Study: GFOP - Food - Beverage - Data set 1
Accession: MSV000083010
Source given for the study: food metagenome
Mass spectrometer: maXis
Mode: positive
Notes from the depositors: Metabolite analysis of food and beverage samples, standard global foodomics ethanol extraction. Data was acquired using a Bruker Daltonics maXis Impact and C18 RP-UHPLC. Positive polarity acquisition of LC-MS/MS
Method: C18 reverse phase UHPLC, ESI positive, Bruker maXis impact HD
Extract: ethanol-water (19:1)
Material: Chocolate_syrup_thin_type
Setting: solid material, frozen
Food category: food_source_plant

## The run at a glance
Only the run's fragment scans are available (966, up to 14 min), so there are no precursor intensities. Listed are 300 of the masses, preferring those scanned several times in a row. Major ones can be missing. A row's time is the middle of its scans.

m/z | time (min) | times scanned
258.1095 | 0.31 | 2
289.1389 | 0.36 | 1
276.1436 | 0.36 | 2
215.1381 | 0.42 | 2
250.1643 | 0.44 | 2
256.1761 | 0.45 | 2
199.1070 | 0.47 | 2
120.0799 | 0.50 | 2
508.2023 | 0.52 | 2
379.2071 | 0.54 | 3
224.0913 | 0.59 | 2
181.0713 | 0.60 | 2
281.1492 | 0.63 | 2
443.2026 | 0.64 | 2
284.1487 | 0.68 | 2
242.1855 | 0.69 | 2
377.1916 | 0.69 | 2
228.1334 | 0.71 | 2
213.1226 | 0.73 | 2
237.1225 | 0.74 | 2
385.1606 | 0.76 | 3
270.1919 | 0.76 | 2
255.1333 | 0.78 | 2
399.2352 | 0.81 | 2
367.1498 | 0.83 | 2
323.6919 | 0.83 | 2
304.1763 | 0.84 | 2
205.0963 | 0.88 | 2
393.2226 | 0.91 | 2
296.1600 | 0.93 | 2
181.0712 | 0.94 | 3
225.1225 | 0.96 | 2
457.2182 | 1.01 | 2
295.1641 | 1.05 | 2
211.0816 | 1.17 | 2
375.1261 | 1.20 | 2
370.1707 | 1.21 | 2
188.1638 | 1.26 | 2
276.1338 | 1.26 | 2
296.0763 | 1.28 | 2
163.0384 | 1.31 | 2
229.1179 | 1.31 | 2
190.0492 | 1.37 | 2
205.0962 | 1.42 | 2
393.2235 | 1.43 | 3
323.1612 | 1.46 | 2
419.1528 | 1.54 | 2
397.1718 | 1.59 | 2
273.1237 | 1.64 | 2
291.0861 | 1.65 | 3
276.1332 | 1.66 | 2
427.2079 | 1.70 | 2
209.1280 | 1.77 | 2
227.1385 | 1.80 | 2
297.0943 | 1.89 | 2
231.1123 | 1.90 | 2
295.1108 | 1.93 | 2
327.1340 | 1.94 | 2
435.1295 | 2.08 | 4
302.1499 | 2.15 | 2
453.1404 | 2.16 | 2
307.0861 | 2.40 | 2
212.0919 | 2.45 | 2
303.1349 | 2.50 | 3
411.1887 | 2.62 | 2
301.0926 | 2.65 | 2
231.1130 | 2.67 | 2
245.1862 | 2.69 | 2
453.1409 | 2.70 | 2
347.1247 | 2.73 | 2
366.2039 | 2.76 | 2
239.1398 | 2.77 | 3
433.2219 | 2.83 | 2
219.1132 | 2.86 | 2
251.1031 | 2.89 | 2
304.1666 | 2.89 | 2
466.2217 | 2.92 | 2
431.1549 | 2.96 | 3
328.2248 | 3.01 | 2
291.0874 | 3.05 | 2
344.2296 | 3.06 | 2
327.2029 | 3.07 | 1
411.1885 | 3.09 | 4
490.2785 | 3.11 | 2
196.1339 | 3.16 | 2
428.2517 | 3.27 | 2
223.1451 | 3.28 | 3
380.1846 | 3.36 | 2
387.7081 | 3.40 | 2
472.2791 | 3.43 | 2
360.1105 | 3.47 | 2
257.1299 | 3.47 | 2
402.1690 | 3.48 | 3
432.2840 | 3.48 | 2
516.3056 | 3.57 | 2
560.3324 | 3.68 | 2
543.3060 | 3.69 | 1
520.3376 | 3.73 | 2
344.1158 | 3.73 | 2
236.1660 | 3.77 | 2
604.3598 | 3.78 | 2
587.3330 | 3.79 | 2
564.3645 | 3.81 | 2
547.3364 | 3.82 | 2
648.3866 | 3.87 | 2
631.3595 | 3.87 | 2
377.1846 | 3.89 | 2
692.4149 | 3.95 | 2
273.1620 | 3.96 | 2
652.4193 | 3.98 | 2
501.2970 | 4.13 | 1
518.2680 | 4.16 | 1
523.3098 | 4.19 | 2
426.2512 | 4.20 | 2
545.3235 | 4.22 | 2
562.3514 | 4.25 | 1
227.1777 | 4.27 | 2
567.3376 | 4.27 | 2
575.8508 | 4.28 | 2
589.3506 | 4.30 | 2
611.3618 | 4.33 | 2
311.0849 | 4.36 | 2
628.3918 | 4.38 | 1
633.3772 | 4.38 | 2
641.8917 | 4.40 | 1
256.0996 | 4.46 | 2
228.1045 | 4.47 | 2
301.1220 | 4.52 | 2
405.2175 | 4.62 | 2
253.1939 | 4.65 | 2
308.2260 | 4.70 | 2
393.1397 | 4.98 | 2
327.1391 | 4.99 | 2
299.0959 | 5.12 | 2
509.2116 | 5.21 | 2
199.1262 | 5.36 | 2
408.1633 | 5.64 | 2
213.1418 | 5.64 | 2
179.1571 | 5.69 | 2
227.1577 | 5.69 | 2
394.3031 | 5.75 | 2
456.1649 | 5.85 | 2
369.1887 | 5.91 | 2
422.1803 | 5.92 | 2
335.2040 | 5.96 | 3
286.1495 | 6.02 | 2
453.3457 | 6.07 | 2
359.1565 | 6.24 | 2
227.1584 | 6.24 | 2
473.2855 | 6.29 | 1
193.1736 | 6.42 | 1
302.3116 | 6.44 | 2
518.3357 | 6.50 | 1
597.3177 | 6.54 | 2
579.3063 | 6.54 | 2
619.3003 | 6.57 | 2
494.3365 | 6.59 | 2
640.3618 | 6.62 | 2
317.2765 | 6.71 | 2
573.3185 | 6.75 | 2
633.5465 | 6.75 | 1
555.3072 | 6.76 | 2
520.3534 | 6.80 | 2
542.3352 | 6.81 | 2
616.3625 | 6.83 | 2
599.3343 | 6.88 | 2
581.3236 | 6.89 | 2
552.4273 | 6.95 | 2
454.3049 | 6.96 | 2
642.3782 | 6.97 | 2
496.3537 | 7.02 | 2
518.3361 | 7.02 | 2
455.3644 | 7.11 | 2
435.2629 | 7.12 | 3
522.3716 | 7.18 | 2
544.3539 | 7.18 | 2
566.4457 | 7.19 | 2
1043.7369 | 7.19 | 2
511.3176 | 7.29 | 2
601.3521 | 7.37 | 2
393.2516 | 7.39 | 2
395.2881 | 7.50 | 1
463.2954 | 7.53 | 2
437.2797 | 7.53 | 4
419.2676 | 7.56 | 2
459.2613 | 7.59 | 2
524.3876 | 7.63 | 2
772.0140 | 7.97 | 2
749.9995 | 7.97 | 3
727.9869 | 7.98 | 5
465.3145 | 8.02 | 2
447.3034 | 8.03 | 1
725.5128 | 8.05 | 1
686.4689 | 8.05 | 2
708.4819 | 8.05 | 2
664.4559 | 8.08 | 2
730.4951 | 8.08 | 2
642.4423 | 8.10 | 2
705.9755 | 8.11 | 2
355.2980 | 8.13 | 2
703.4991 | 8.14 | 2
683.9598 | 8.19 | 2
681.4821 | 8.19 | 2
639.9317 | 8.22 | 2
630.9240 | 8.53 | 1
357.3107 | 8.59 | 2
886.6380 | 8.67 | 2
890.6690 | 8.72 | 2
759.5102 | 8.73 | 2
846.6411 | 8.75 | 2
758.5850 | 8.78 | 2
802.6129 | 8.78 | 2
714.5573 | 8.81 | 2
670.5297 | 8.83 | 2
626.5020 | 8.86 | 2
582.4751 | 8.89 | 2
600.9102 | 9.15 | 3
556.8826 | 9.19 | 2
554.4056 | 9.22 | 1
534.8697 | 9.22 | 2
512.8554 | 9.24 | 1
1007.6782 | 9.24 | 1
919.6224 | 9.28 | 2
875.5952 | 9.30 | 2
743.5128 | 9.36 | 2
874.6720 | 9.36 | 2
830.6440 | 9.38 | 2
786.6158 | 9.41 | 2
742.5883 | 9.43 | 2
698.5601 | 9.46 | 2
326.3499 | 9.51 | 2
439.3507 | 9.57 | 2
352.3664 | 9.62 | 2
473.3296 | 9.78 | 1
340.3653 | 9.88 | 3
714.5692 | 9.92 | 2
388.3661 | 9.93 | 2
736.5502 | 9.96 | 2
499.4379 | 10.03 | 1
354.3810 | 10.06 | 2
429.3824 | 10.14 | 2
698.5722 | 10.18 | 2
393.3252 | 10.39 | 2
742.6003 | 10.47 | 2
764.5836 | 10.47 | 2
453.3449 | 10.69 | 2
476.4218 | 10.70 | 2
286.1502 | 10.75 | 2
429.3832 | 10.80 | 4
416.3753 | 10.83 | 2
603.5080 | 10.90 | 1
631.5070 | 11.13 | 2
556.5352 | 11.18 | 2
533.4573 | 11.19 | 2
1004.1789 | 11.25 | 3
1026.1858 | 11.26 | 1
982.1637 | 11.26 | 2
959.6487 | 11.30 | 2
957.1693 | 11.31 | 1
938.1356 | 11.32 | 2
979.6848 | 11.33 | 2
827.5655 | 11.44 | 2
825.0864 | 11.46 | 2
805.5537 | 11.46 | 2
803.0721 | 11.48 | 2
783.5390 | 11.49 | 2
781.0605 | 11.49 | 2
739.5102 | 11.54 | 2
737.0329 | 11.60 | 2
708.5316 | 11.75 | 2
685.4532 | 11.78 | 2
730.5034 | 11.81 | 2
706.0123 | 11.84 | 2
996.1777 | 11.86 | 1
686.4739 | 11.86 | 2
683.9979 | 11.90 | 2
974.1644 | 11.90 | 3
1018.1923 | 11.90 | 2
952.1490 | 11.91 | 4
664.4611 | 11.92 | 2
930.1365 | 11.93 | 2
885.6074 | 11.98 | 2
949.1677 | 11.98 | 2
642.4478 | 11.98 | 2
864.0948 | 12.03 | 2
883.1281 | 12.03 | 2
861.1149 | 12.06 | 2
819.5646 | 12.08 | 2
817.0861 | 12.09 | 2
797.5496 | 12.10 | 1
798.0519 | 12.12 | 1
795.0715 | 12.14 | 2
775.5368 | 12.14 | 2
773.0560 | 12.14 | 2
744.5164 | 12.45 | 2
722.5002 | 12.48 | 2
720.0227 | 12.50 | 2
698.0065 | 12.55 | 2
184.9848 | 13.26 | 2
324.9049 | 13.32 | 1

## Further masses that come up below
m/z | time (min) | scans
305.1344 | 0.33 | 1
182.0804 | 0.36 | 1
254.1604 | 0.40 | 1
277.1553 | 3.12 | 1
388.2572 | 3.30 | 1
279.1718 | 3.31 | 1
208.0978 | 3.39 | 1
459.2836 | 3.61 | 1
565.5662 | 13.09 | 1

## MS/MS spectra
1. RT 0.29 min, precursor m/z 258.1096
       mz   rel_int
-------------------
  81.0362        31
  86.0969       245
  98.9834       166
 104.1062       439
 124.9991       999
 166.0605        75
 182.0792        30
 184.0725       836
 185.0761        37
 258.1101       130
Putatively Glycero-3-phosphocholine (C8H20NO6P, [M+H]+): C[N+](C)(C)CCOP(=O)([O-])OCC(O)CO A positional isomer or stereoisomer could give the same spectrum. Class: Lipids and lipid-like molecules / Glycerophospholipids.
Assigned peaks:
- 86.0969 C5H12N+
- 98.9834 H4O4P+
- 104.1062 C5H14NO+ choline
- 124.9991 C2H6O4P+
- 166.0605 C5H13NO3P+ (piece *P(=O)([O-])OCC[N+](C)(C)C)
- 184.0725 C5H15NO4P+ phosphocholine head group
- 258.1101 precursor

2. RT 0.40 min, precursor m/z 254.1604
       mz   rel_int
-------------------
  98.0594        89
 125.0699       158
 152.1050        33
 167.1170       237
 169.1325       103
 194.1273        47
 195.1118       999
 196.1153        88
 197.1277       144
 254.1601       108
Tentatively Verpacamide A, NC(N)=NCCCC1NC(=O)C2CCCN2C1=O or a related isomer (C11H19N5O2, [M+H]+).
Assigned peaks:
- 98.0594 C5H8NO+
- 125.0699 C6H9N2O+
- 167.1170 C9H15N2O+
- 169.1325 C9H17N2O+
- 194.1273 C10H16N3O+
- 195.1118 C10H15N2O2+
- 197.1277 C10H17N2O2+
- 254.1601 precursor

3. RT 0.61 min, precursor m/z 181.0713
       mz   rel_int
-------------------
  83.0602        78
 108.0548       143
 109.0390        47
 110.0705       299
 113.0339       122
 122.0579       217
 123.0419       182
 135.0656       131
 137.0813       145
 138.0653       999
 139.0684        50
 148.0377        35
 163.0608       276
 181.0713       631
[M+H]+ of Theobromine (C7H8N4O2); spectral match. n1(C)cnc2c1c(=O)[nH]c(=O)n2C. Class: Organoheterocyclic compounds / Imidazopyrimidines.
Assigned peaks:
- 83.0602 C4H7N2+
- 108.0548 C5H6N3+
- 109.0390 C5H5N2O+
- 110.0705 C5H8N3+
- 113.0339 C4H5N2O2+
- 135.0656 C6H7N4+
- 137.0813 C6H9N4+
- 138.0653 C6H8N3O+
- 163.0608 C7H7N4O+
- 181.0713 precursor

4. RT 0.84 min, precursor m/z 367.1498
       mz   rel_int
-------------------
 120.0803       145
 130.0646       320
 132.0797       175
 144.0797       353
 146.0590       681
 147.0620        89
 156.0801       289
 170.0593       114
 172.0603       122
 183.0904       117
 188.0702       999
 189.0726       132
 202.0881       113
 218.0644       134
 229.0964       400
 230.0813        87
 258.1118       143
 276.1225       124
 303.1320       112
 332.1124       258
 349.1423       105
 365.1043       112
Level 3: C17H22N2O7 | [M+H]+ | 1-beta-D-Glucopyranosyl-L-tryptophan or isomer | NC(Cc1cn(C2OC(CO)C(O)C(O)C2O)c2ccccc12)C(=O)O.
Assigned peaks:
- 130.0646 C9H8N+
- 132.0797 C9H10N+
- 144.0797 C10H10N+
- 146.0590 C9H8NO+
- 156.0801 C11H10N+
- 170.0593 C11H8NO+
- 172.0603 C7H10NO4+
- 183.0904 C12H11N2+
- 188.0702 C11H10NO2+
- 218.0644 C8H12NO6+
- 229.0964 C13H13N2O2+
- 230.0813 C13H12NO3+
- 258.1118 C15H16NO3+
- 276.1225 C15H18NO4+
- 303.1320 C16H19N2O4+
- 332.1124 C17H18NO6+

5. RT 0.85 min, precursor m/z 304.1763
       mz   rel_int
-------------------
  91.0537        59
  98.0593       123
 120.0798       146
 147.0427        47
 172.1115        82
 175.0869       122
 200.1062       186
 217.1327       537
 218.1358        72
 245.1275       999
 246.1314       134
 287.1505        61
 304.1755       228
[M+H]+ of C15H21N5O2; probably N=C(N)NCCCC1NC(=O)C(Cc2ccccc2)NC1=O or a near isomer. Likely class: Carboxylic acids and derivatives.
Assigned peaks:
- 91.0537 C7H7+
- 98.0593 C5H8NO+
- 120.0798 C8H10N+
- 147.0427 C9H7O2+
- 172.1115 C12H14N+
- 175.0869 C10H11N2O+
- 200.1062 C13H14NO+
- 217.1327 C13H17N2O+
- 245.1275 C14H17N2O2+
- 287.1505 C15H19N4O2+
- 304.1755 precursor

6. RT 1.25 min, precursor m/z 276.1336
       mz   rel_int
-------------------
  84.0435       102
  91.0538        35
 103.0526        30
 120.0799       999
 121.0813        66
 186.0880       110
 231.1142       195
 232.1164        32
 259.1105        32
Tentatively Cyclo(S-Phe-S-Gln), NC(=O)CCC1NC(=O)C(Cc2ccccc2)NC1=O or a related isomer (C14H17N3O3, [M+H]+). Likely class: Carboxylic acids and derivatives.
Assigned peaks:
- 84.0435 C4H6NO+
- 120.0799 C8H10N+
- 186.0880 C7H12N3O3+
- 231.1142 C13H15N2O2+

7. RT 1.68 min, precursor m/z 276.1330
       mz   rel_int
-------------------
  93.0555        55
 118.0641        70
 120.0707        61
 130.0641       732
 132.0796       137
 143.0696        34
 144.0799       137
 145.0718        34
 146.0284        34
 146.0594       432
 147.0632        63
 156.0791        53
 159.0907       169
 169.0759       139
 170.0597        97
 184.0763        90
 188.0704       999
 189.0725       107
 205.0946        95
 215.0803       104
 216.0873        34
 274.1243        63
Tentatively Alanyl-tryptophan, CC(N)C(=O)NC(Cc1c[nH]c2ccccc12)C(=O)O or a related isomer (C14H17N3O3, [M+H]+). Likely class: Carboxylic acids and derivatives.
Assigned peaks:
- 93.0555 C3H9O3+
- 118.0641 C8H8N+
- 130.0641 C9H8N+
- 132.0796 C9H10N+
- 144.0799 C10H10N+
- 146.0594 C9H8NO+
- 156.0791 C11H10N+
- 159.0907 C10H11N2+
- 169.0759 C11H9N2+
- 170.0597 C11H8NO+
- 184.0763 C12H10NO+
- 188.0704 C11H10NO2+
- 205.0946 C11H13N2O2+
- 215.0803 C12H11N2O2+

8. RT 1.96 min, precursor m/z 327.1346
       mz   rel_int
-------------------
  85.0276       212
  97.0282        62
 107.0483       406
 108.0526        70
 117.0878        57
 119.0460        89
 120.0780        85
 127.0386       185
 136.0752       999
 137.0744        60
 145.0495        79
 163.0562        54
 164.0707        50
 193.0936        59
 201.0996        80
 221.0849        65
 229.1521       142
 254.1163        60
[M+H]+ of C18H18N2O4; probably O=C1NC(Cc2ccc(O)cc2)C(=O)NC1Cc1ccc(O)cc1 or a near isomer. Likely class: Carboxylic acids and derivatives.
Assigned peaks:
- 85.0276 C4H5O2+
- 97.0282 C5H5O2+
- 107.0483 C7H7O+
- 119.0460 C3H7N2O3+
- 127.0386 C6H7O3+
- 136.0752 C8H10NO+
- 145.0495 C6H9O4+
- 164.0707 C9H10NO2+
- 201.0996 C12H13N2O+
- 254.1163 C16H16NO2+

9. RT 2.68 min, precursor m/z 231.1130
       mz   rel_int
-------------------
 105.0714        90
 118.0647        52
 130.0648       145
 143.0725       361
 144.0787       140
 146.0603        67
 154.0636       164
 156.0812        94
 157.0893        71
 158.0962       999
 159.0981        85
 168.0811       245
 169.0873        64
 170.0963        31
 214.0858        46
Neutral formula C13H14N2O2 ([M+H]+); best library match Tetrahydroharman-3-carboxylic acid, SMILES CC1NC(C(=O)O)Cc2c1[nH]c1ccccc21. Belongs to Harmala alkaloids.
Assigned peaks:
- 118.0647 C8H8N+
- 130.0648 C9H8N+ indolylmethyl (quinolinium)
- 146.0603 C9H8NO+
- 154.0636 C11H8N+
- 156.0812 C11H10N+
- 158.0962 C11H12N+
- 168.0811 C12H10N+
- 170.0963 C12H12N+
- 214.0858 C13H12NO2+

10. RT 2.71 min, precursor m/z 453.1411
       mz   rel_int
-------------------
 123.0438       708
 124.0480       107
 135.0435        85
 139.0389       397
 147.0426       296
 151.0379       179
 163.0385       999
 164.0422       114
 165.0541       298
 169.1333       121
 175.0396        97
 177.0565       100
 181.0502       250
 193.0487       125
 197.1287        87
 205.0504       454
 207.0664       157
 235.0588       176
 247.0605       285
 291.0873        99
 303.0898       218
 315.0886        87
Tentatively Catechin 6-C-glucoside, OCC1OC(c2c(O)cc3c(c2O)CC(O)C(c2ccc(O)c(O)c2)O3)C(O)C(O)C1O or a related isomer (C21H24O11, [M+H]+). Likely class: Flavonoids.
Candidates for C21H24O11 [M+H]+, with the chance of each:
- 0.24 Catechin 6-C-glucoside, OCC1OC(c2c(O)cc3c(c2O)CC(O)C(c2ccc(O)c(O)c2)O3)C(O)C(O)C1O
- 0.05 epicatechin 8-C-beta-D-glucopyranoside, OCC1OC(c2c(O)cc(O)c3c2OC(c2ccc(O)c(O)c2)C(O)C3)C(O)C(O)C1O
- 0.71 not listed
Assigned peaks:
- 123.0438 C7H7O2+
- 135.0435 C8H7O2+
- 139.0389 C7H7O3+
- 147.0426 C9H7O2+
- 151.0379 C8H7O3+
- 163.0385 C9H7O3+
- 165.0541 C9H9O3+
- 175.0396 C10H7O3+
- 181.0502 C9H9O4+
- 193.0487 C10H9O4+
- 205.0504 C11H9O4+
- 207.0664 C11H11O4+
- 235.0588 C12H11O5+
- 247.0605 C13H11O5+
- 291.0873 C15H15O6+
- 303.0898 C9H19O11+
- 315.0886 C10H19O11+

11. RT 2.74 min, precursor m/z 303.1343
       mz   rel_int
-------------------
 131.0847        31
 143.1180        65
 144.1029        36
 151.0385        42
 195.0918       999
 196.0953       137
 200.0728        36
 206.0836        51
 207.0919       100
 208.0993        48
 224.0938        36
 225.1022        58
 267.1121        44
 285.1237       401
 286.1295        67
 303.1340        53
[M+H]+ of C16H18N2O4; best candidate, uncertain: Aspergillspin B, OCC(O)C(O)CC(O)c1nccc2c1[nH]c1ccccc12. Likely class: Harmala alkaloids.
Candidates for C16H18N2O4 [M+H]+, with the chance of each:
- 0.62 Aspergillspin B, OCC(O)C(O)CC(O)c1nccc2c1[nH]c1ccccc12
- 0.38 not listed
Assigned peaks:
- 151.0385 C8H7O3+
- 195.0918 C13H11N2+
- 207.0919 C14H11N2+
- 225.1022 C14H13N2O+
- 267.1121 C16H15N2O2+
- 285.1237 C16H17N2O3+
- 303.1340 precursor

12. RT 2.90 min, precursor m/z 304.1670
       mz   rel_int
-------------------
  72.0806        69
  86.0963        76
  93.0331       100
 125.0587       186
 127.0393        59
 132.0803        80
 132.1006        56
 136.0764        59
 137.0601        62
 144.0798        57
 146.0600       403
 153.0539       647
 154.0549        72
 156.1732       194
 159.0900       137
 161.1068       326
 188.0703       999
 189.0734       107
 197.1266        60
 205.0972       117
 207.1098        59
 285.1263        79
Tentatively Val-trp, CC(C)C(N)C(=O)NC(Cc1c[nH]c2ccccc12)C(=O)O or a related isomer (C16H21N3O3, [M+H]+). Likely class: Carboxylic acids and derivatives. A better scan would help confirm this.
Assigned peaks:
- 72.0806 C4H10N+
- 86.0963 C5H12N+
- 93.0331 C6H5O+
- 125.0587 C7H9O2+
- 127.0393 C6H7O3+
- 132.0803 C9H10N+
- 132.1006 C6H14NO2+
- 136.0764 C8H10NO+
- 137.0601 C8H9O2+
- 144.0798 C10H10N+
- 146.0600 C9H8NO+
- 153.0539 C8H9O3+
- 159.0900 C10H11N2+
- 161.1068 C10H13N2+
- 188.0703 C11H10NO2+
- 197.1266 C10H17N2O2+
- 205.0972 C11H13N2O2+
- 207.1098 C11H15N2O2+

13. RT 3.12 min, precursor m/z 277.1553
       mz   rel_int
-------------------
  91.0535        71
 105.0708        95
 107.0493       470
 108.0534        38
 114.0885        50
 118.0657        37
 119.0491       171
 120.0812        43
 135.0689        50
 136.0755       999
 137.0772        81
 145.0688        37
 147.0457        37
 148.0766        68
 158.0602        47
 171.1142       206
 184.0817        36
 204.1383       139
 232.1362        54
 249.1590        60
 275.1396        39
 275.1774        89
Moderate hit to Cyclo(Tyr-Leu), CC(C)CC1NC(=O)C(Cc2ccc(O)cc2)NC1=O; C15H20N2O3 as [M+H]+. The formula is firmer than the structure. Compound class: Organic acids and derivatives / Carboxylic acids and derivatives.
Assigned peaks:
- 91.0535 C7H7+
- 107.0493 C7H7O+
- 118.0657 C8H8N+
- 119.0491 C8H7O+
- 136.0755 C8H10NO+
- 148.0766 C9H10NO+
- 171.1142 C13H15+
- 204.1383 C13H18NO+
- 249.1590 C14H21N2O2+

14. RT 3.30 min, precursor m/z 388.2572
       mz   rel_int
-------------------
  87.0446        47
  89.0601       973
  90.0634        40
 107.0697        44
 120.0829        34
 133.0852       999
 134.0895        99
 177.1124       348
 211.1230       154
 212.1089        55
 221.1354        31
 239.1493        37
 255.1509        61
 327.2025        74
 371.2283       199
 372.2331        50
Octaethylene glycol, OCCOCCOCCOCCOCCOCCOCCOCCO; C16H34O9, [M+NH4]+. No standard was run. Likely class: Organooxygen compounds.
Candidates for C16H34O9 [M+NH4]+, with the chance of each:
- 0.91 Octaethylene glycol, OCCOCCOCCOCCOCCOCCOCCOCCO
- 0.09 not listed
Assigned peaks:
- 87.0446 C4H7O2+
- 89.0601 C4H9O2+ (piece *CCOCCO)
- 107.0697 C4H11O3+ (piece *OCCOCCO)
- 133.0852 C6H13O3+ (piece *CCOCCOCCO)
- 177.1124 C8H17O4+ (piece *CCOCCOCCOCCO)
- 327.2025 C14H31O8+ (piece *OCCOCCOCCOCCOCCOCCOCCO)
- 371.2283 C16H35O9+

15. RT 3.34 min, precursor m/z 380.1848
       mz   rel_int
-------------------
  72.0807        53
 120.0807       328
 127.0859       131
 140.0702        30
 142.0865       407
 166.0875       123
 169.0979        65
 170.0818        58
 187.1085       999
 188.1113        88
Tentatively Asp-Val-Phe, CC(C)C(NC(=O)C(N)CC(=O)O)C(=O)NC(Cc1ccccc1)C(=O)O or a related isomer (C18H25N3O6, [M+H]+). Likely class: Polypeptides.
Assigned peaks:
- 72.0807 C4H10N+
- 120.0807 C8H10N+
- 127.0859 C6H11N2O+
- 142.0865 C7H12NO2+
- 169.0979 C8H13N2O2+
- 170.0818 C8H12NO3+

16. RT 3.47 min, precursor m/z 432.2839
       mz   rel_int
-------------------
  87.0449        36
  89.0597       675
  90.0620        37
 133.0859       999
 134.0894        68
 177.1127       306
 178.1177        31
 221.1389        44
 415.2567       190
[M+NH4]+ of C18H38O10, probably Nonaethylene glycol, OCCOCCOCCOCCOCCOCCOCCOCCOCCO. Likely class: Organooxygen compounds.
Candidates for C18H38O10 [M+NH4]+, with the chance of each:
- 0.87 Nonaethylene glycol, OCCOCCOCCOCCOCCOCCOCCOCCOCCO
- 0.13 not listed
Assigned peaks:
- 89.0597 C4H9O2+ (piece *CCOCCO)
- 133.0859 C6H13O3+ (piece *CCOCCOCCO)
- 177.1127 C8H17O4+ (piece *CCOCCOCCOCCO)
- 221.1389 C10H21O5+ (piece *CCOCCOCCOCCOCCO)

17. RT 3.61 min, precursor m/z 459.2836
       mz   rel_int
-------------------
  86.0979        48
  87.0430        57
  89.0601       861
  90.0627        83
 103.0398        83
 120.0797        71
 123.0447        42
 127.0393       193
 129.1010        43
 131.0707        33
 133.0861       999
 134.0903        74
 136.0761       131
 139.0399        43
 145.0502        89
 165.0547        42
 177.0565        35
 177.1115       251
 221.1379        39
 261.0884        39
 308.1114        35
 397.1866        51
[M+H]+ of C20H42O11, probably decaethylene glycol, OCCOCCOCCOCCOCCOCCOCCOCCOCCOCCO. Likely class: Organooxygen compounds.
Candidates for C20H42O11 [M+H]+, with the chance of each:
- 0.81 decaethylene glycol, OCCOCCOCCOCCOCCOCCOCCOCCOCCOCCO
- 0.19 not listed
Assigned peaks:
- 87.0430 C4H7O2+
- 89.0601 C4H9O2+ (piece *CCOCCO)
- 103.0398 C4H7O3+
- 123.0447 C7H7O2+
- 127.0393 C6H7O3+
- 133.0861 C6H13O3+ (piece *CCOCCOCCO)
- 139.0399 C7H7O3+
- 145.0502 C6H9O4+
- 165.0547 C9H9O3+
- 177.1115 C8H17O4+ (piece *CCOCCOCCOCCO)

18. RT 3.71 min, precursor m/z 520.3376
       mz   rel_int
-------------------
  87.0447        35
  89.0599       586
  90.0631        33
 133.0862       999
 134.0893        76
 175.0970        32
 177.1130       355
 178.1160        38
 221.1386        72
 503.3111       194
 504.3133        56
undecaethylene glycol, C22H46O12, [M+NH4]+, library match (level 2). SMILES OCCOCCOCCOCCOCCOCCOCCOCCOCCOCCOCCO Stereochemistry is not determined. (Organic oxygen compounds / Organooxygen compounds).
Assigned peaks:
- 87.0447 C4H7O2+
- 89.0599 C4H9O2+ (piece *CCOCCO)
- 133.0862 C6H13O3+ (piece *CCOCCOCCO)
- 175.0970 C8H15O4+
- 177.1130 C8H17O4+ (piece *CCOCCOCCOCCO)
- 221.1386 C10H21O5+ (piece *CCOCCOCCOCCOCCO)

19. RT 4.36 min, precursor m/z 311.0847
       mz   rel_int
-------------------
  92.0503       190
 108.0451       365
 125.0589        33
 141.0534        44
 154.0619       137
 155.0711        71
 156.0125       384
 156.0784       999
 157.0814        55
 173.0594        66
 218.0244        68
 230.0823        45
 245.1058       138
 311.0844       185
[M+H]+ of C12H14N4O4S; best candidate, uncertain: Sulfadimethoxine, COc1cc(NS(=O)(=O)c2ccc(N)cc2)nc(OC)n1. Likely class: Benzene and substituted derivatives. A better scan would help confirm this.
Candidates for C12H14N4O4S [M+H]+, with the chance of each:
- 0.70 Sulfadimethoxine, COc1cc(NS(=O)(=O)c2ccc(N)cc2)nc(OC)n1
- 0.08 sulphamoprine, COc1cc(OC)nc(NS(=O)(=O)c2ccc(N)cc2)n1
- 0.04 Sulfadoxine, COc1ncnc(NS(=O)(=O)c2ccc(N)cc2)c1OC
- 0.18 not listed
Assigned peaks:
- 92.0503 C6H6N+
- 108.0451 C6H6NO+
- 141.0534 C7H9O3+
- 155.0711 C8H11O3+
- 156.0784 C11H10N+

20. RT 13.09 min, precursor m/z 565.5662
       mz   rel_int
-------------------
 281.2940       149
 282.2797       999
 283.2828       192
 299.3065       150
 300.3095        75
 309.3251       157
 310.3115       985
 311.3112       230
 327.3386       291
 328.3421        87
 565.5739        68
[M+H]+ of C36H72N2O2; probably N-[2-(hexadecanoylamino)ethyl]octadecanamide, CCCCCCCCCCCCCCCCCC(=O)NCCNC(=O)CCCCCCCCCCCCCCC or a near isomer. Likely class: Fatty Acyls.
Assigned peaks:
- 281.2940 C18H37N2+
- 282.2797 C18H36NO+
- 299.3065 C18H39N2O+
- 309.3251 C20H41N2+
- 310.3115 C20H40NO+
- 327.3386 C20H43N2O+

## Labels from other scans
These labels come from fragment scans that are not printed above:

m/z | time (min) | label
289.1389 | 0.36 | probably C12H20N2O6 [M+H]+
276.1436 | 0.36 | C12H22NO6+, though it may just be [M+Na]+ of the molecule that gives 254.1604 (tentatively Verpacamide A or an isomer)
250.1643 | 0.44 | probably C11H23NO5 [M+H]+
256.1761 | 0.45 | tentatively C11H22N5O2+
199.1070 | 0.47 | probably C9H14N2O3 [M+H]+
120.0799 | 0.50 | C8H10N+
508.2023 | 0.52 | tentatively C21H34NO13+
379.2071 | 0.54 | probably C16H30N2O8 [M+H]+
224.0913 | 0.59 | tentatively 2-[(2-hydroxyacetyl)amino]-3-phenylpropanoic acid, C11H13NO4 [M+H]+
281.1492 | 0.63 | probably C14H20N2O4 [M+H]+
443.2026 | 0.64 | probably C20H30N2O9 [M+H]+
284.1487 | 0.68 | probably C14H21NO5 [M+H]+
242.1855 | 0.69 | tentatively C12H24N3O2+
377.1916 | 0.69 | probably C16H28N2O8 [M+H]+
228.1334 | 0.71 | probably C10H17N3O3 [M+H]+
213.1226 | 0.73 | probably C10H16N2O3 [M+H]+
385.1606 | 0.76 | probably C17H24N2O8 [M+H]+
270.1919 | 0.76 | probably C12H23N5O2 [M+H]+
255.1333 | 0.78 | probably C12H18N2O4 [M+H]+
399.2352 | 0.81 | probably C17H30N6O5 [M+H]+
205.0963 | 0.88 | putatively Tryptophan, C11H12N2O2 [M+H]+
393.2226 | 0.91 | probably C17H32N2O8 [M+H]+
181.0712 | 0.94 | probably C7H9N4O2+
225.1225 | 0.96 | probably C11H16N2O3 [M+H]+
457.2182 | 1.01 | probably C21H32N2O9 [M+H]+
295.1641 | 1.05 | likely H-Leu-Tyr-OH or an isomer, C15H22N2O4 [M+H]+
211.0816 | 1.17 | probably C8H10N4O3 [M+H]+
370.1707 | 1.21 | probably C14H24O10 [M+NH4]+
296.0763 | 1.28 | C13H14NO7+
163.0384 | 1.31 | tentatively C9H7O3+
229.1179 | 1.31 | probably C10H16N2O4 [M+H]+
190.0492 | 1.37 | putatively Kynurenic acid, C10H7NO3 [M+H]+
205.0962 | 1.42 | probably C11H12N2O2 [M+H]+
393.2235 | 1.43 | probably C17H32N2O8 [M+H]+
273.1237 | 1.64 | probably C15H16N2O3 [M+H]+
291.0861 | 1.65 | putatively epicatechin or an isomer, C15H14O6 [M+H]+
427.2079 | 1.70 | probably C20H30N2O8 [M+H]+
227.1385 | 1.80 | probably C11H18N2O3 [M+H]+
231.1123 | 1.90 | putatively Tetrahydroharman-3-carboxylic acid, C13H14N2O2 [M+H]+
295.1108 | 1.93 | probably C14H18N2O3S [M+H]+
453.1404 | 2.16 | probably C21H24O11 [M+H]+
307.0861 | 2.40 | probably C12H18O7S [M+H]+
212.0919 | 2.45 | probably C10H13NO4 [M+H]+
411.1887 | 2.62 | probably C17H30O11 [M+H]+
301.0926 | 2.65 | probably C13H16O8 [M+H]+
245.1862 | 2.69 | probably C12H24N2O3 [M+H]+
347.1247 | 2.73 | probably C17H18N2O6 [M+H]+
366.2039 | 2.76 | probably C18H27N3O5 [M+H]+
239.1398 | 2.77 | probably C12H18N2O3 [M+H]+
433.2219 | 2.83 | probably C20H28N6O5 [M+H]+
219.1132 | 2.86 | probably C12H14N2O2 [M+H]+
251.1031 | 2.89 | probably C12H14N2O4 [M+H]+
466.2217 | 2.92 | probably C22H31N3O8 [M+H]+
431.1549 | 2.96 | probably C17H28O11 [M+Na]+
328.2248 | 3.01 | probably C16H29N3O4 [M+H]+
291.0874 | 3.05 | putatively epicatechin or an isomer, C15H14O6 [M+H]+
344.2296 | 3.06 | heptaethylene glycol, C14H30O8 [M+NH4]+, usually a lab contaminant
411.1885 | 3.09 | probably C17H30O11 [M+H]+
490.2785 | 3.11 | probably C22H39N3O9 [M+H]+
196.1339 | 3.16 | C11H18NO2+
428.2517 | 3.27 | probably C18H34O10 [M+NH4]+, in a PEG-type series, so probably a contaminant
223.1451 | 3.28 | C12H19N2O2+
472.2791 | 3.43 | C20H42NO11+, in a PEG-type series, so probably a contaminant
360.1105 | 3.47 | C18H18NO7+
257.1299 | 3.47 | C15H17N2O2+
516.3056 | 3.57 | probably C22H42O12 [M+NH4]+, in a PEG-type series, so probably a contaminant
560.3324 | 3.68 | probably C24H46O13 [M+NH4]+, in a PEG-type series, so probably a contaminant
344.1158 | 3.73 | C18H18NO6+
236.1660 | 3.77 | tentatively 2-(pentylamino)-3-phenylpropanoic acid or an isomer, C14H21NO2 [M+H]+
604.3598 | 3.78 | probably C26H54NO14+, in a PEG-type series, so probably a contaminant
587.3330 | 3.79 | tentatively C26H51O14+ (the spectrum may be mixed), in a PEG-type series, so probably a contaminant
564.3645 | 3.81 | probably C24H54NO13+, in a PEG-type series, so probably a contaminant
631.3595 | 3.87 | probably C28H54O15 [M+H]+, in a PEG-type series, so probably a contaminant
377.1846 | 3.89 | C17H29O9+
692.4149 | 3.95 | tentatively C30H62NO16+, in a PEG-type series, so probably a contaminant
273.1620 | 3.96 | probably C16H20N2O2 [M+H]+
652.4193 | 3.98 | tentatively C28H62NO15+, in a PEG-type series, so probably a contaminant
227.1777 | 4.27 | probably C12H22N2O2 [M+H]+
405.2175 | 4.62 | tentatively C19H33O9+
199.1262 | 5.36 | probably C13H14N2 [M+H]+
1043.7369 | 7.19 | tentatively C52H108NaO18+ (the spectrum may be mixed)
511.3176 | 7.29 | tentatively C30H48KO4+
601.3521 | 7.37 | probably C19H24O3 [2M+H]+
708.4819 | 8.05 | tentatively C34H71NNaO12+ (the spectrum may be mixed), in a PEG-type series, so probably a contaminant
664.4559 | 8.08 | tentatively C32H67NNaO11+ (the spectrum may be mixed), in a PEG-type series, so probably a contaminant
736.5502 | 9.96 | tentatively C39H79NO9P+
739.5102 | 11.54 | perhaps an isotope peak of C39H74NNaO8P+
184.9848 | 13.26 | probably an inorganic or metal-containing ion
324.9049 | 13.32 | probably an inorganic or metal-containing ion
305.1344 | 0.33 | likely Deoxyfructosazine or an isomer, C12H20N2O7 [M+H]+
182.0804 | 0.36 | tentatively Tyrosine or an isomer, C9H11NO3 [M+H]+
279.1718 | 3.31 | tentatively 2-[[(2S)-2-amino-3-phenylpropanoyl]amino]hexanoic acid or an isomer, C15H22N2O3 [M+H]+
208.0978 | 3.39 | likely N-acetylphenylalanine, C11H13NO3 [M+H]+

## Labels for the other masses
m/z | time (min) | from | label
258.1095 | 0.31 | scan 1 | putatively Glycero-3-phosphocholine, C8H20NO6P [M+H]+
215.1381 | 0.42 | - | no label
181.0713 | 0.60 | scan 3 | putatively Theobromine, C7H8N4O2 [M+H]+
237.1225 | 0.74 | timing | probably [M+H-H2O]+ of the molecule that gives 255.1333 (C12H18N2O4)
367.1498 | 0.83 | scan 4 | tentatively 1-beta-D-Glucopyranosyl-L-tryptophan or an isomer, C17H22N2O7 [M+H]+
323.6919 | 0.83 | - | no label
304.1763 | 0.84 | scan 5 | likely N=C(N)NCCCC1NC(=O)C(Cc2ccccc2)NC1=O or an isomer, C15H21N5O2 [M+H]+
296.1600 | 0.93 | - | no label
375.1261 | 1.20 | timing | probably [M+Na]+ of the molecule that gives 370.1707 (C14H24O10)
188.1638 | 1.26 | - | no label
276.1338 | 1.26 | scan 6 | tentatively Cyclo(S-Phe-S-Gln) or an isomer, C14H17N3O3 [M+H]+
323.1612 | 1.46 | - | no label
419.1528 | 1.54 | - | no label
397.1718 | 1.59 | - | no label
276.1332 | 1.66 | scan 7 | tentatively Alanyl-tryptophan or an isomer, C14H17N3O3 [M+H]+
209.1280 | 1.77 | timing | probably [M+H-H2O]+ of the molecule that gives 227.1385 (C11H18N2O3)
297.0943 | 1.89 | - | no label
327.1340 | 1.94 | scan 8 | likely O=C1NC(Cc2ccc(O)cc2)C(=O)NC1Cc1ccc(O)cc1 or an isomer, C18H18N2O4 [M+H]+
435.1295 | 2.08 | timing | probably [M+H-H2O]+ of the molecule that gives 453.1404 (C21H24O11)
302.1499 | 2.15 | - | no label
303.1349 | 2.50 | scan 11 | tentatively Aspergillspin B, C16H18N2O4 [M+H]+
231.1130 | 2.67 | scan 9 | putatively Tetrahydroharman-3-carboxylic acid, C13H14N2O2 [M+H]+
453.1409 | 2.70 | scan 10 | tentatively Catechin 6-C-glucoside or an isomer, C21H24O11 [M+H]+
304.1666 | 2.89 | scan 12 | tentatively Val-trp or an isomer, C16H21N3O3 [M+H]+
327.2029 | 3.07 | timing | probably [M+H]+ of the molecule that gives 344.2296 (heptaethylene glycol), usually a lab contaminant
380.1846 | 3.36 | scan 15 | tentatively Asp-Val-Phe or an isomer, C18H25N3O6 [M+H]+
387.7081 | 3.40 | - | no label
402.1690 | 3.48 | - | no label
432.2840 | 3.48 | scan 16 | likely Nonaethylene glycol, C18H38O10 [M+NH4]+, usually a lab contaminant
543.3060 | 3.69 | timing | probably [M+H]+ of the molecule that gives 560.3324 (C24H46O13), in a PEG-type series, so probably a contaminant
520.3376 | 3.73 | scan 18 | putatively undecaethylene glycol, C22H46O12 [M+NH4]+, usually a lab contaminant
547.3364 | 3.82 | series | probably a PEG-type polymer or detergent, in a series 44.026 Da apart in neutral mass
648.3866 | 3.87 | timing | probably [M+NH4]+ of the molecule that gives 631.3595 (C28H54O15), in a PEG-type series, so probably a contaminant
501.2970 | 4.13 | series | probably a PEG-type polymer or detergent, in a series 44.026 Da apart in neutral mass
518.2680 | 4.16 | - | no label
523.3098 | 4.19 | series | probably a PEG-type polymer or detergent, in a series 44.026 Da apart in neutral mass
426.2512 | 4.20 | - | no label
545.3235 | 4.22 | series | probably a PEG-type polymer or detergent, in a series 44.026 Da apart in neutral mass
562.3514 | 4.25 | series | probably a PEG-type polymer or detergent, in a series 44.026 Da apart in neutral mass
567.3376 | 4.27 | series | probably a PEG-type polymer or detergent, in a series 44.026 Da apart in neutral mass
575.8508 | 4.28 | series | probably a PEG-type polymer or detergent, in a series 44.026 Da apart in neutral mass
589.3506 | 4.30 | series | probably a PEG-type polymer or detergent, in a series 44.026 Da apart in neutral mass
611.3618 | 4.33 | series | probably a PEG-type polymer or detergent, in a series 44.026 Da apart in neutral mass
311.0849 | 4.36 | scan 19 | tentatively Sulfadimethoxine, C12H14N4O4S [M+H]+, often an added standard
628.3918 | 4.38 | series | probably a PEG-type polymer or detergent, in a series 44.026 Da apart in neutral mass
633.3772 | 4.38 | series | probably a PEG-type polymer or detergent, in a series 44.026 Da apart in neutral mass
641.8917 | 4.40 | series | probably a PEG-type polymer or detergent, in a series 44.026 Da apart in neutral mass
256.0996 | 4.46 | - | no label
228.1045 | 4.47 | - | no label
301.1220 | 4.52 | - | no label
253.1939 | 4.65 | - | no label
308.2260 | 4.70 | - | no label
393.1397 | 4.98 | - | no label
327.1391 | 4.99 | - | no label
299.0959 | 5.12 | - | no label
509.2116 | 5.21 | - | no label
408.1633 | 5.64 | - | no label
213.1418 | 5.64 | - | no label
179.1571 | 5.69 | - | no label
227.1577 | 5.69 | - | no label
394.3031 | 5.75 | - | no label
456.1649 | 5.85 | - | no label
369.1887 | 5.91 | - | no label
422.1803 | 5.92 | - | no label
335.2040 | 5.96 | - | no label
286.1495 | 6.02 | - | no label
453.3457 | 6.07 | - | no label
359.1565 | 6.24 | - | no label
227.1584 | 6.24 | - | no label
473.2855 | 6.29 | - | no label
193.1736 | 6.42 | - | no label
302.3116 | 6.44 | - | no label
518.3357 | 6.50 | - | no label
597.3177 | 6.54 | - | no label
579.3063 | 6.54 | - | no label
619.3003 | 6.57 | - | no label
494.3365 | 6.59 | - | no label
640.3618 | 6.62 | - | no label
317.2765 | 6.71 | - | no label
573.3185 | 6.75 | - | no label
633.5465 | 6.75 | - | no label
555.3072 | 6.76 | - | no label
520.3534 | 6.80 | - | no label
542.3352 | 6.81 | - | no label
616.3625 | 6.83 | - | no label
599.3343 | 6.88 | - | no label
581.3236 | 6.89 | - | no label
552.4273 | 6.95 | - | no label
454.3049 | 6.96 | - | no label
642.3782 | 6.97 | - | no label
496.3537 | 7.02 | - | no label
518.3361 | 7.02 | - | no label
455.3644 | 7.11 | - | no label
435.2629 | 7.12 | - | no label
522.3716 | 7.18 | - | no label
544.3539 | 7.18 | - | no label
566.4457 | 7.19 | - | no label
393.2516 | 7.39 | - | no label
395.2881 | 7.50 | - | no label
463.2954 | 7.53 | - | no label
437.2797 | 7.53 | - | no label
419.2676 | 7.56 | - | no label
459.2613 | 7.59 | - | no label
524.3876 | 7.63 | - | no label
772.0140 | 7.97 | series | probably a PEG-type polymer or detergent, in a series 44.026 Da apart in neutral mass
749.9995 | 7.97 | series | probably a PEG-type polymer or detergent, in a series 44.026 Da apart in neutral mass
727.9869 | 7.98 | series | probably a PEG-type polymer or detergent, in a series 44.026 Da apart in neutral mass
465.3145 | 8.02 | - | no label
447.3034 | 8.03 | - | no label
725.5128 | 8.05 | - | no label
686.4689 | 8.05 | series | probably a PEG-type polymer or detergent, in a series 44.026 Da apart in neutral mass
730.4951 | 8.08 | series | probably a PEG-type polymer or detergent, in a series 44.026 Da apart in neutral mass
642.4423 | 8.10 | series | probably a PEG-type polymer or detergent, in a series 44.026 Da apart in neutral mass
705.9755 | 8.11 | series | probably a PEG-type polymer or detergent, in a series 44.026 Da apart in neutral mass
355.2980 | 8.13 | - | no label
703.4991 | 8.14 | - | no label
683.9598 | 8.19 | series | probably a PEG-type polymer or detergent, in a series 44.026 Da apart in neutral mass
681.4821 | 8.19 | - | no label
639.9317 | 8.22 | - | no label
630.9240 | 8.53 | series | probably a PEG-type polymer or detergent, in a series 44.026 Da apart in neutral mass
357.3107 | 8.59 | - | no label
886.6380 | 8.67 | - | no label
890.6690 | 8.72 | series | probably a PEG-type polymer or detergent, in a series 44.026 Da apart in neutral mass
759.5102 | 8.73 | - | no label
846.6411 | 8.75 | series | probably a PEG-type polymer or detergent, in a series 44.026 Da apart in neutral mass
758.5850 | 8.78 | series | probably a PEG-type polymer or detergent, in a series 44.026 Da apart in neutral mass
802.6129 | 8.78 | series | probably a PEG-type polymer or detergent, in a series 44.026 Da apart in neutral mass
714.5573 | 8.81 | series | probably a PEG-type polymer or detergent, in a series 44.026 Da apart in neutral mass
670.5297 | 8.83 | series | probably a PEG-type polymer or detergent, in a series 44.026 Da apart in neutral mass
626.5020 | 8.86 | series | probably a PEG-type polymer or detergent, in a series 44.026 Da apart in neutral mass
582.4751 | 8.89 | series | probably a PEG-type polymer or detergent, in a series 44.026 Da apart in neutral mass
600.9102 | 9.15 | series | probably a PEG-type polymer or detergent, in a series 44.026 Da apart in neutral mass
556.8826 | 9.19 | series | probably a PEG-type polymer or detergent, in a series 44.026 Da apart in neutral mass
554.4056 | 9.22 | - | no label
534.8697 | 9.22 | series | probably a PEG-type polymer or detergent, in a series 44.026 Da apart in neutral mass
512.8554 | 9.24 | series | probably a PEG-type polymer or detergent, in a series 44.026 Da apart in neutral mass
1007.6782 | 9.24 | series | probably a PEG-type polymer or detergent, in a series 44.026 Da apart in neutral mass
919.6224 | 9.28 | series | probably a PEG-type polymer or detergent, in a series 44.026 Da apart in neutral mass
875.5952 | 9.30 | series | probably a PEG-type polymer or detergent, in a series 44.026 Da apart in neutral mass
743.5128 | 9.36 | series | probably a PEG-type polymer or detergent, in a series 44.026 Da apart in neutral mass
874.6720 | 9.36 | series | probably a PEG-type polymer or detergent, in a series 44.026 Da apart in neutral mass
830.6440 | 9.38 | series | probably a PEG-type polymer or detergent, in a series 44.026 Da apart in neutral mass
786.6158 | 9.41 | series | probably a PEG-type polymer or detergent, in a series 44.026 Da apart in neutral mass
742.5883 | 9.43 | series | probably a PEG-type polymer or detergent, in a series 44.026 Da apart in neutral mass
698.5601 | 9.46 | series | probably a PEG-type polymer or detergent, in a series 44.026 Da apart in neutral mass
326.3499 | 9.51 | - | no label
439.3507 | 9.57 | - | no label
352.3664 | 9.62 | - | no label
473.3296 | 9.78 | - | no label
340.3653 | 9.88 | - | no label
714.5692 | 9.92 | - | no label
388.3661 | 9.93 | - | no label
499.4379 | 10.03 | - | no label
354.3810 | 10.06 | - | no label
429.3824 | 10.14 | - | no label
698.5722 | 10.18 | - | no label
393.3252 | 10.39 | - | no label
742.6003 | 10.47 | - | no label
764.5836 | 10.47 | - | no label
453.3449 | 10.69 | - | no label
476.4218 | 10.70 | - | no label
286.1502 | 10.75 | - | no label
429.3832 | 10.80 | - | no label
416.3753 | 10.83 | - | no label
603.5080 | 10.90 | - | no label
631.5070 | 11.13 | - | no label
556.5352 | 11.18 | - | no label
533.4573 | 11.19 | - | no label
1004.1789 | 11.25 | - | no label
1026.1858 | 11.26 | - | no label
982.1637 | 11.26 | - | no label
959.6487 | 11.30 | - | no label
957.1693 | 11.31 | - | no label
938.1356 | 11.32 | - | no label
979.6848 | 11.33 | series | probably a PEG-type polymer or detergent, in a series 44.026 Da apart in neutral mass
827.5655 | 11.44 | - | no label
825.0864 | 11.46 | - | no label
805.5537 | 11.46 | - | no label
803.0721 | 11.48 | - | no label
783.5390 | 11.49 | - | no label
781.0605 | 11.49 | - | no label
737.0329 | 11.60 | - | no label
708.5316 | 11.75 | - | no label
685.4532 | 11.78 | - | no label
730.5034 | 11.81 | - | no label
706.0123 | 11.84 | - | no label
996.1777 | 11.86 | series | probably a PEG-type polymer or detergent, in a series 44.026 Da apart in neutral mass
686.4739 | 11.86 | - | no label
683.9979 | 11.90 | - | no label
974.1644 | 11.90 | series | probably a PEG-type polymer or detergent, in a series 44.026 Da apart in neutral mass
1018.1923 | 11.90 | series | probably a PEG-type polymer or detergent, in a series 44.026 Da apart in neutral mass
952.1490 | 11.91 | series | probably a PEG-type polymer or detergent, in a series 44.026 Da apart in neutral mass
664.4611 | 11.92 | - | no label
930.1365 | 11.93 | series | probably a PEG-type polymer or detergent, in a series 44.026 Da apart in neutral mass
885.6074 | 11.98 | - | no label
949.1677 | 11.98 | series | probably a PEG-type polymer or detergent, in a series 44.026 Da apart in neutral mass
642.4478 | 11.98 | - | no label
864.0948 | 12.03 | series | probably a PEG-type polymer or detergent, in a series 44.026 Da apart in neutral mass
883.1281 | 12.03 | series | probably a PEG-type polymer or detergent, in a series 44.026 Da apart in neutral mass
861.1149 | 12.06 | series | probably a PEG-type polymer or detergent, in a series 44.026 Da apart in neutral mass
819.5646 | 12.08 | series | probably a PEG-type polymer or detergent, in a series 44.026 Da apart in neutral mass
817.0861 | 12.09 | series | probably a PEG-type polymer or detergent, in a series 44.026 Da apart in neutral mass
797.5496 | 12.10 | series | probably a PEG-type polymer or detergent, in a series 44.026 Da apart in neutral mass
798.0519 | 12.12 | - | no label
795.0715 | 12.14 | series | probably a PEG-type polymer or detergent, in a series 44.026 Da apart in neutral mass
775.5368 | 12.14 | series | probably a PEG-type polymer or detergent, in a series 44.026 Da apart in neutral mass
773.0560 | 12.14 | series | probably a PEG-type polymer or detergent, in a series 44.026 Da apart in neutral mass
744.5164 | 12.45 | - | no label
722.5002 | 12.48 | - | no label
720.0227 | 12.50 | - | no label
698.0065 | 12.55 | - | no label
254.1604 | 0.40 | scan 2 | tentatively Verpacamide A or an isomer, C11H19N5O2 [M+H]+
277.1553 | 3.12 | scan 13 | tentatively Cyclo(Tyr-Leu) or an isomer, C15H20N2O3 [M+H]+
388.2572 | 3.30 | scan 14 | Octaethylene glycol, C16H34O9 [M+NH4]+, usually a lab contaminant
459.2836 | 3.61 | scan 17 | likely decaethylene glycol, C20H42O11 [M+H]+, usually a lab contaminant
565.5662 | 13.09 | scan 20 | likely N-[2-(hexadecanoylamino)ethyl]octadecanamide or an isomer, C36H72N2O2 [M+H]+, usually a lab contaminant

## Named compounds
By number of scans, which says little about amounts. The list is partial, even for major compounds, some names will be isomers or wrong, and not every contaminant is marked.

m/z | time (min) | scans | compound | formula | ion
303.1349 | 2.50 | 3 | tentatively Aspergillspin B | C16H18N2O4 | [M+H]+
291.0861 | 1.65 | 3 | putatively epicatechin or an isomer | C15H14O6 | [M+H]+
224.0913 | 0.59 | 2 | tentatively 2-[(2-hydroxyacetyl)amino]-3-phenylpropanoic acid | C11H13NO4 | [M+H]+
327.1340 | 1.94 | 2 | likely O=C1NC(Cc2ccc(O)cc2)C(=O)NC1Cc1ccc(O)cc1 or an isomer | C18H18N2O4 | [M+H]+
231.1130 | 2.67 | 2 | putatively Tetrahydroharman-3-carboxylic acid | C13H14N2O2 | [M+H]+
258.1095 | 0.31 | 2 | putatively Glycero-3-phosphocholine | C8H20NO6P | [M+H]+
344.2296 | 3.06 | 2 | heptaethylene glycol, usually a lab contaminant | C14H30O8 | [M+NH4]+
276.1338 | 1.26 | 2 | tentatively Cyclo(S-Phe-S-Gln) or an isomer | C14H17N3O3 | [M+H]+
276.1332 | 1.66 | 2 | tentatively Alanyl-tryptophan or an isomer | C14H17N3O3 | [M+H]+
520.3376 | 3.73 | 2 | putatively undecaethylene glycol, usually a lab contaminant | C22H46O12 | [M+NH4]+
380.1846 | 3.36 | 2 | tentatively Asp-Val-Phe or an isomer | C18H25N3O6 | [M+H]+
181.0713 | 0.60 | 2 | putatively Theobromine | C7H8N4O2 | [M+H]+
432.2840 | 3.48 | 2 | likely Nonaethylene glycol, usually a lab contaminant | C18H38O10 | [M+NH4]+
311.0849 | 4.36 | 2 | tentatively Sulfadimethoxine, often an added standard | C12H14N4O4S | [M+H]+
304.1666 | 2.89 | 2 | tentatively Val-trp or an isomer | C16H21N3O3 | [M+H]+
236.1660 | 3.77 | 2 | tentatively 2-(pentylamino)-3-phenylpropanoic acid or an isomer | C14H21NO2 | [M+H]+
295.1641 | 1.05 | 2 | likely H-Leu-Tyr-OH or an isomer | C15H22N2O4 | [M+H]+
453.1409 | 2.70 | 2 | tentatively Catechin 6-C-glucoside or an isomer | C21H24O11 | [M+H]+
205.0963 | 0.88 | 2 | putatively Tryptophan | C11H12N2O2 | [M+H]+
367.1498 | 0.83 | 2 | tentatively 1-beta-D-Glucopyranosyl-L-tryptophan or an isomer | C17H22N2O7 | [M+H]+
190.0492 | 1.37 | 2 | putatively Kynurenic acid | C10H7NO3 | [M+H]+
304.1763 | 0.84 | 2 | likely N=C(N)NCCCC1NC(=O)C(Cc2ccccc2)NC1=O or an isomer | C15H21N5O2 | [M+H]+
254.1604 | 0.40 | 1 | tentatively Verpacamide A or an isomer | C11H19N5O2 | [M+H]+
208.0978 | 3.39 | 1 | likely N-acetylphenylalanine | C11H13NO3 | [M+H]+
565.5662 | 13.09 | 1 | likely N-[2-(hexadecanoylamino)ethyl]octadecanamide or an isomer, usually a lab contaminant | C36H72N2O2 | [M+H]+
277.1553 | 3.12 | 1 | tentatively Cyclo(Tyr-Leu) or an isomer | C15H20N2O3 | [M+H]+
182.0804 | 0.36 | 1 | tentatively Tyrosine or an isomer | C9H11NO3 | [M+H]+
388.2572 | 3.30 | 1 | Octaethylene glycol, usually a lab contaminant | C16H34O9 | [M+NH4]+
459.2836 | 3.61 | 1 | likely decaethylene glycol, usually a lab contaminant | C20H42O11 | [M+H]+
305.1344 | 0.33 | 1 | likely Deoxyfructosazine or an isomer | C12H20N2O7 | [M+H]+
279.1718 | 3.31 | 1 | tentatively 2-[[(2S)-2-amino-3-phenylpropanoyl]amino]hexanoic acid or an isomer | C15H22N2O3 | [M+H]+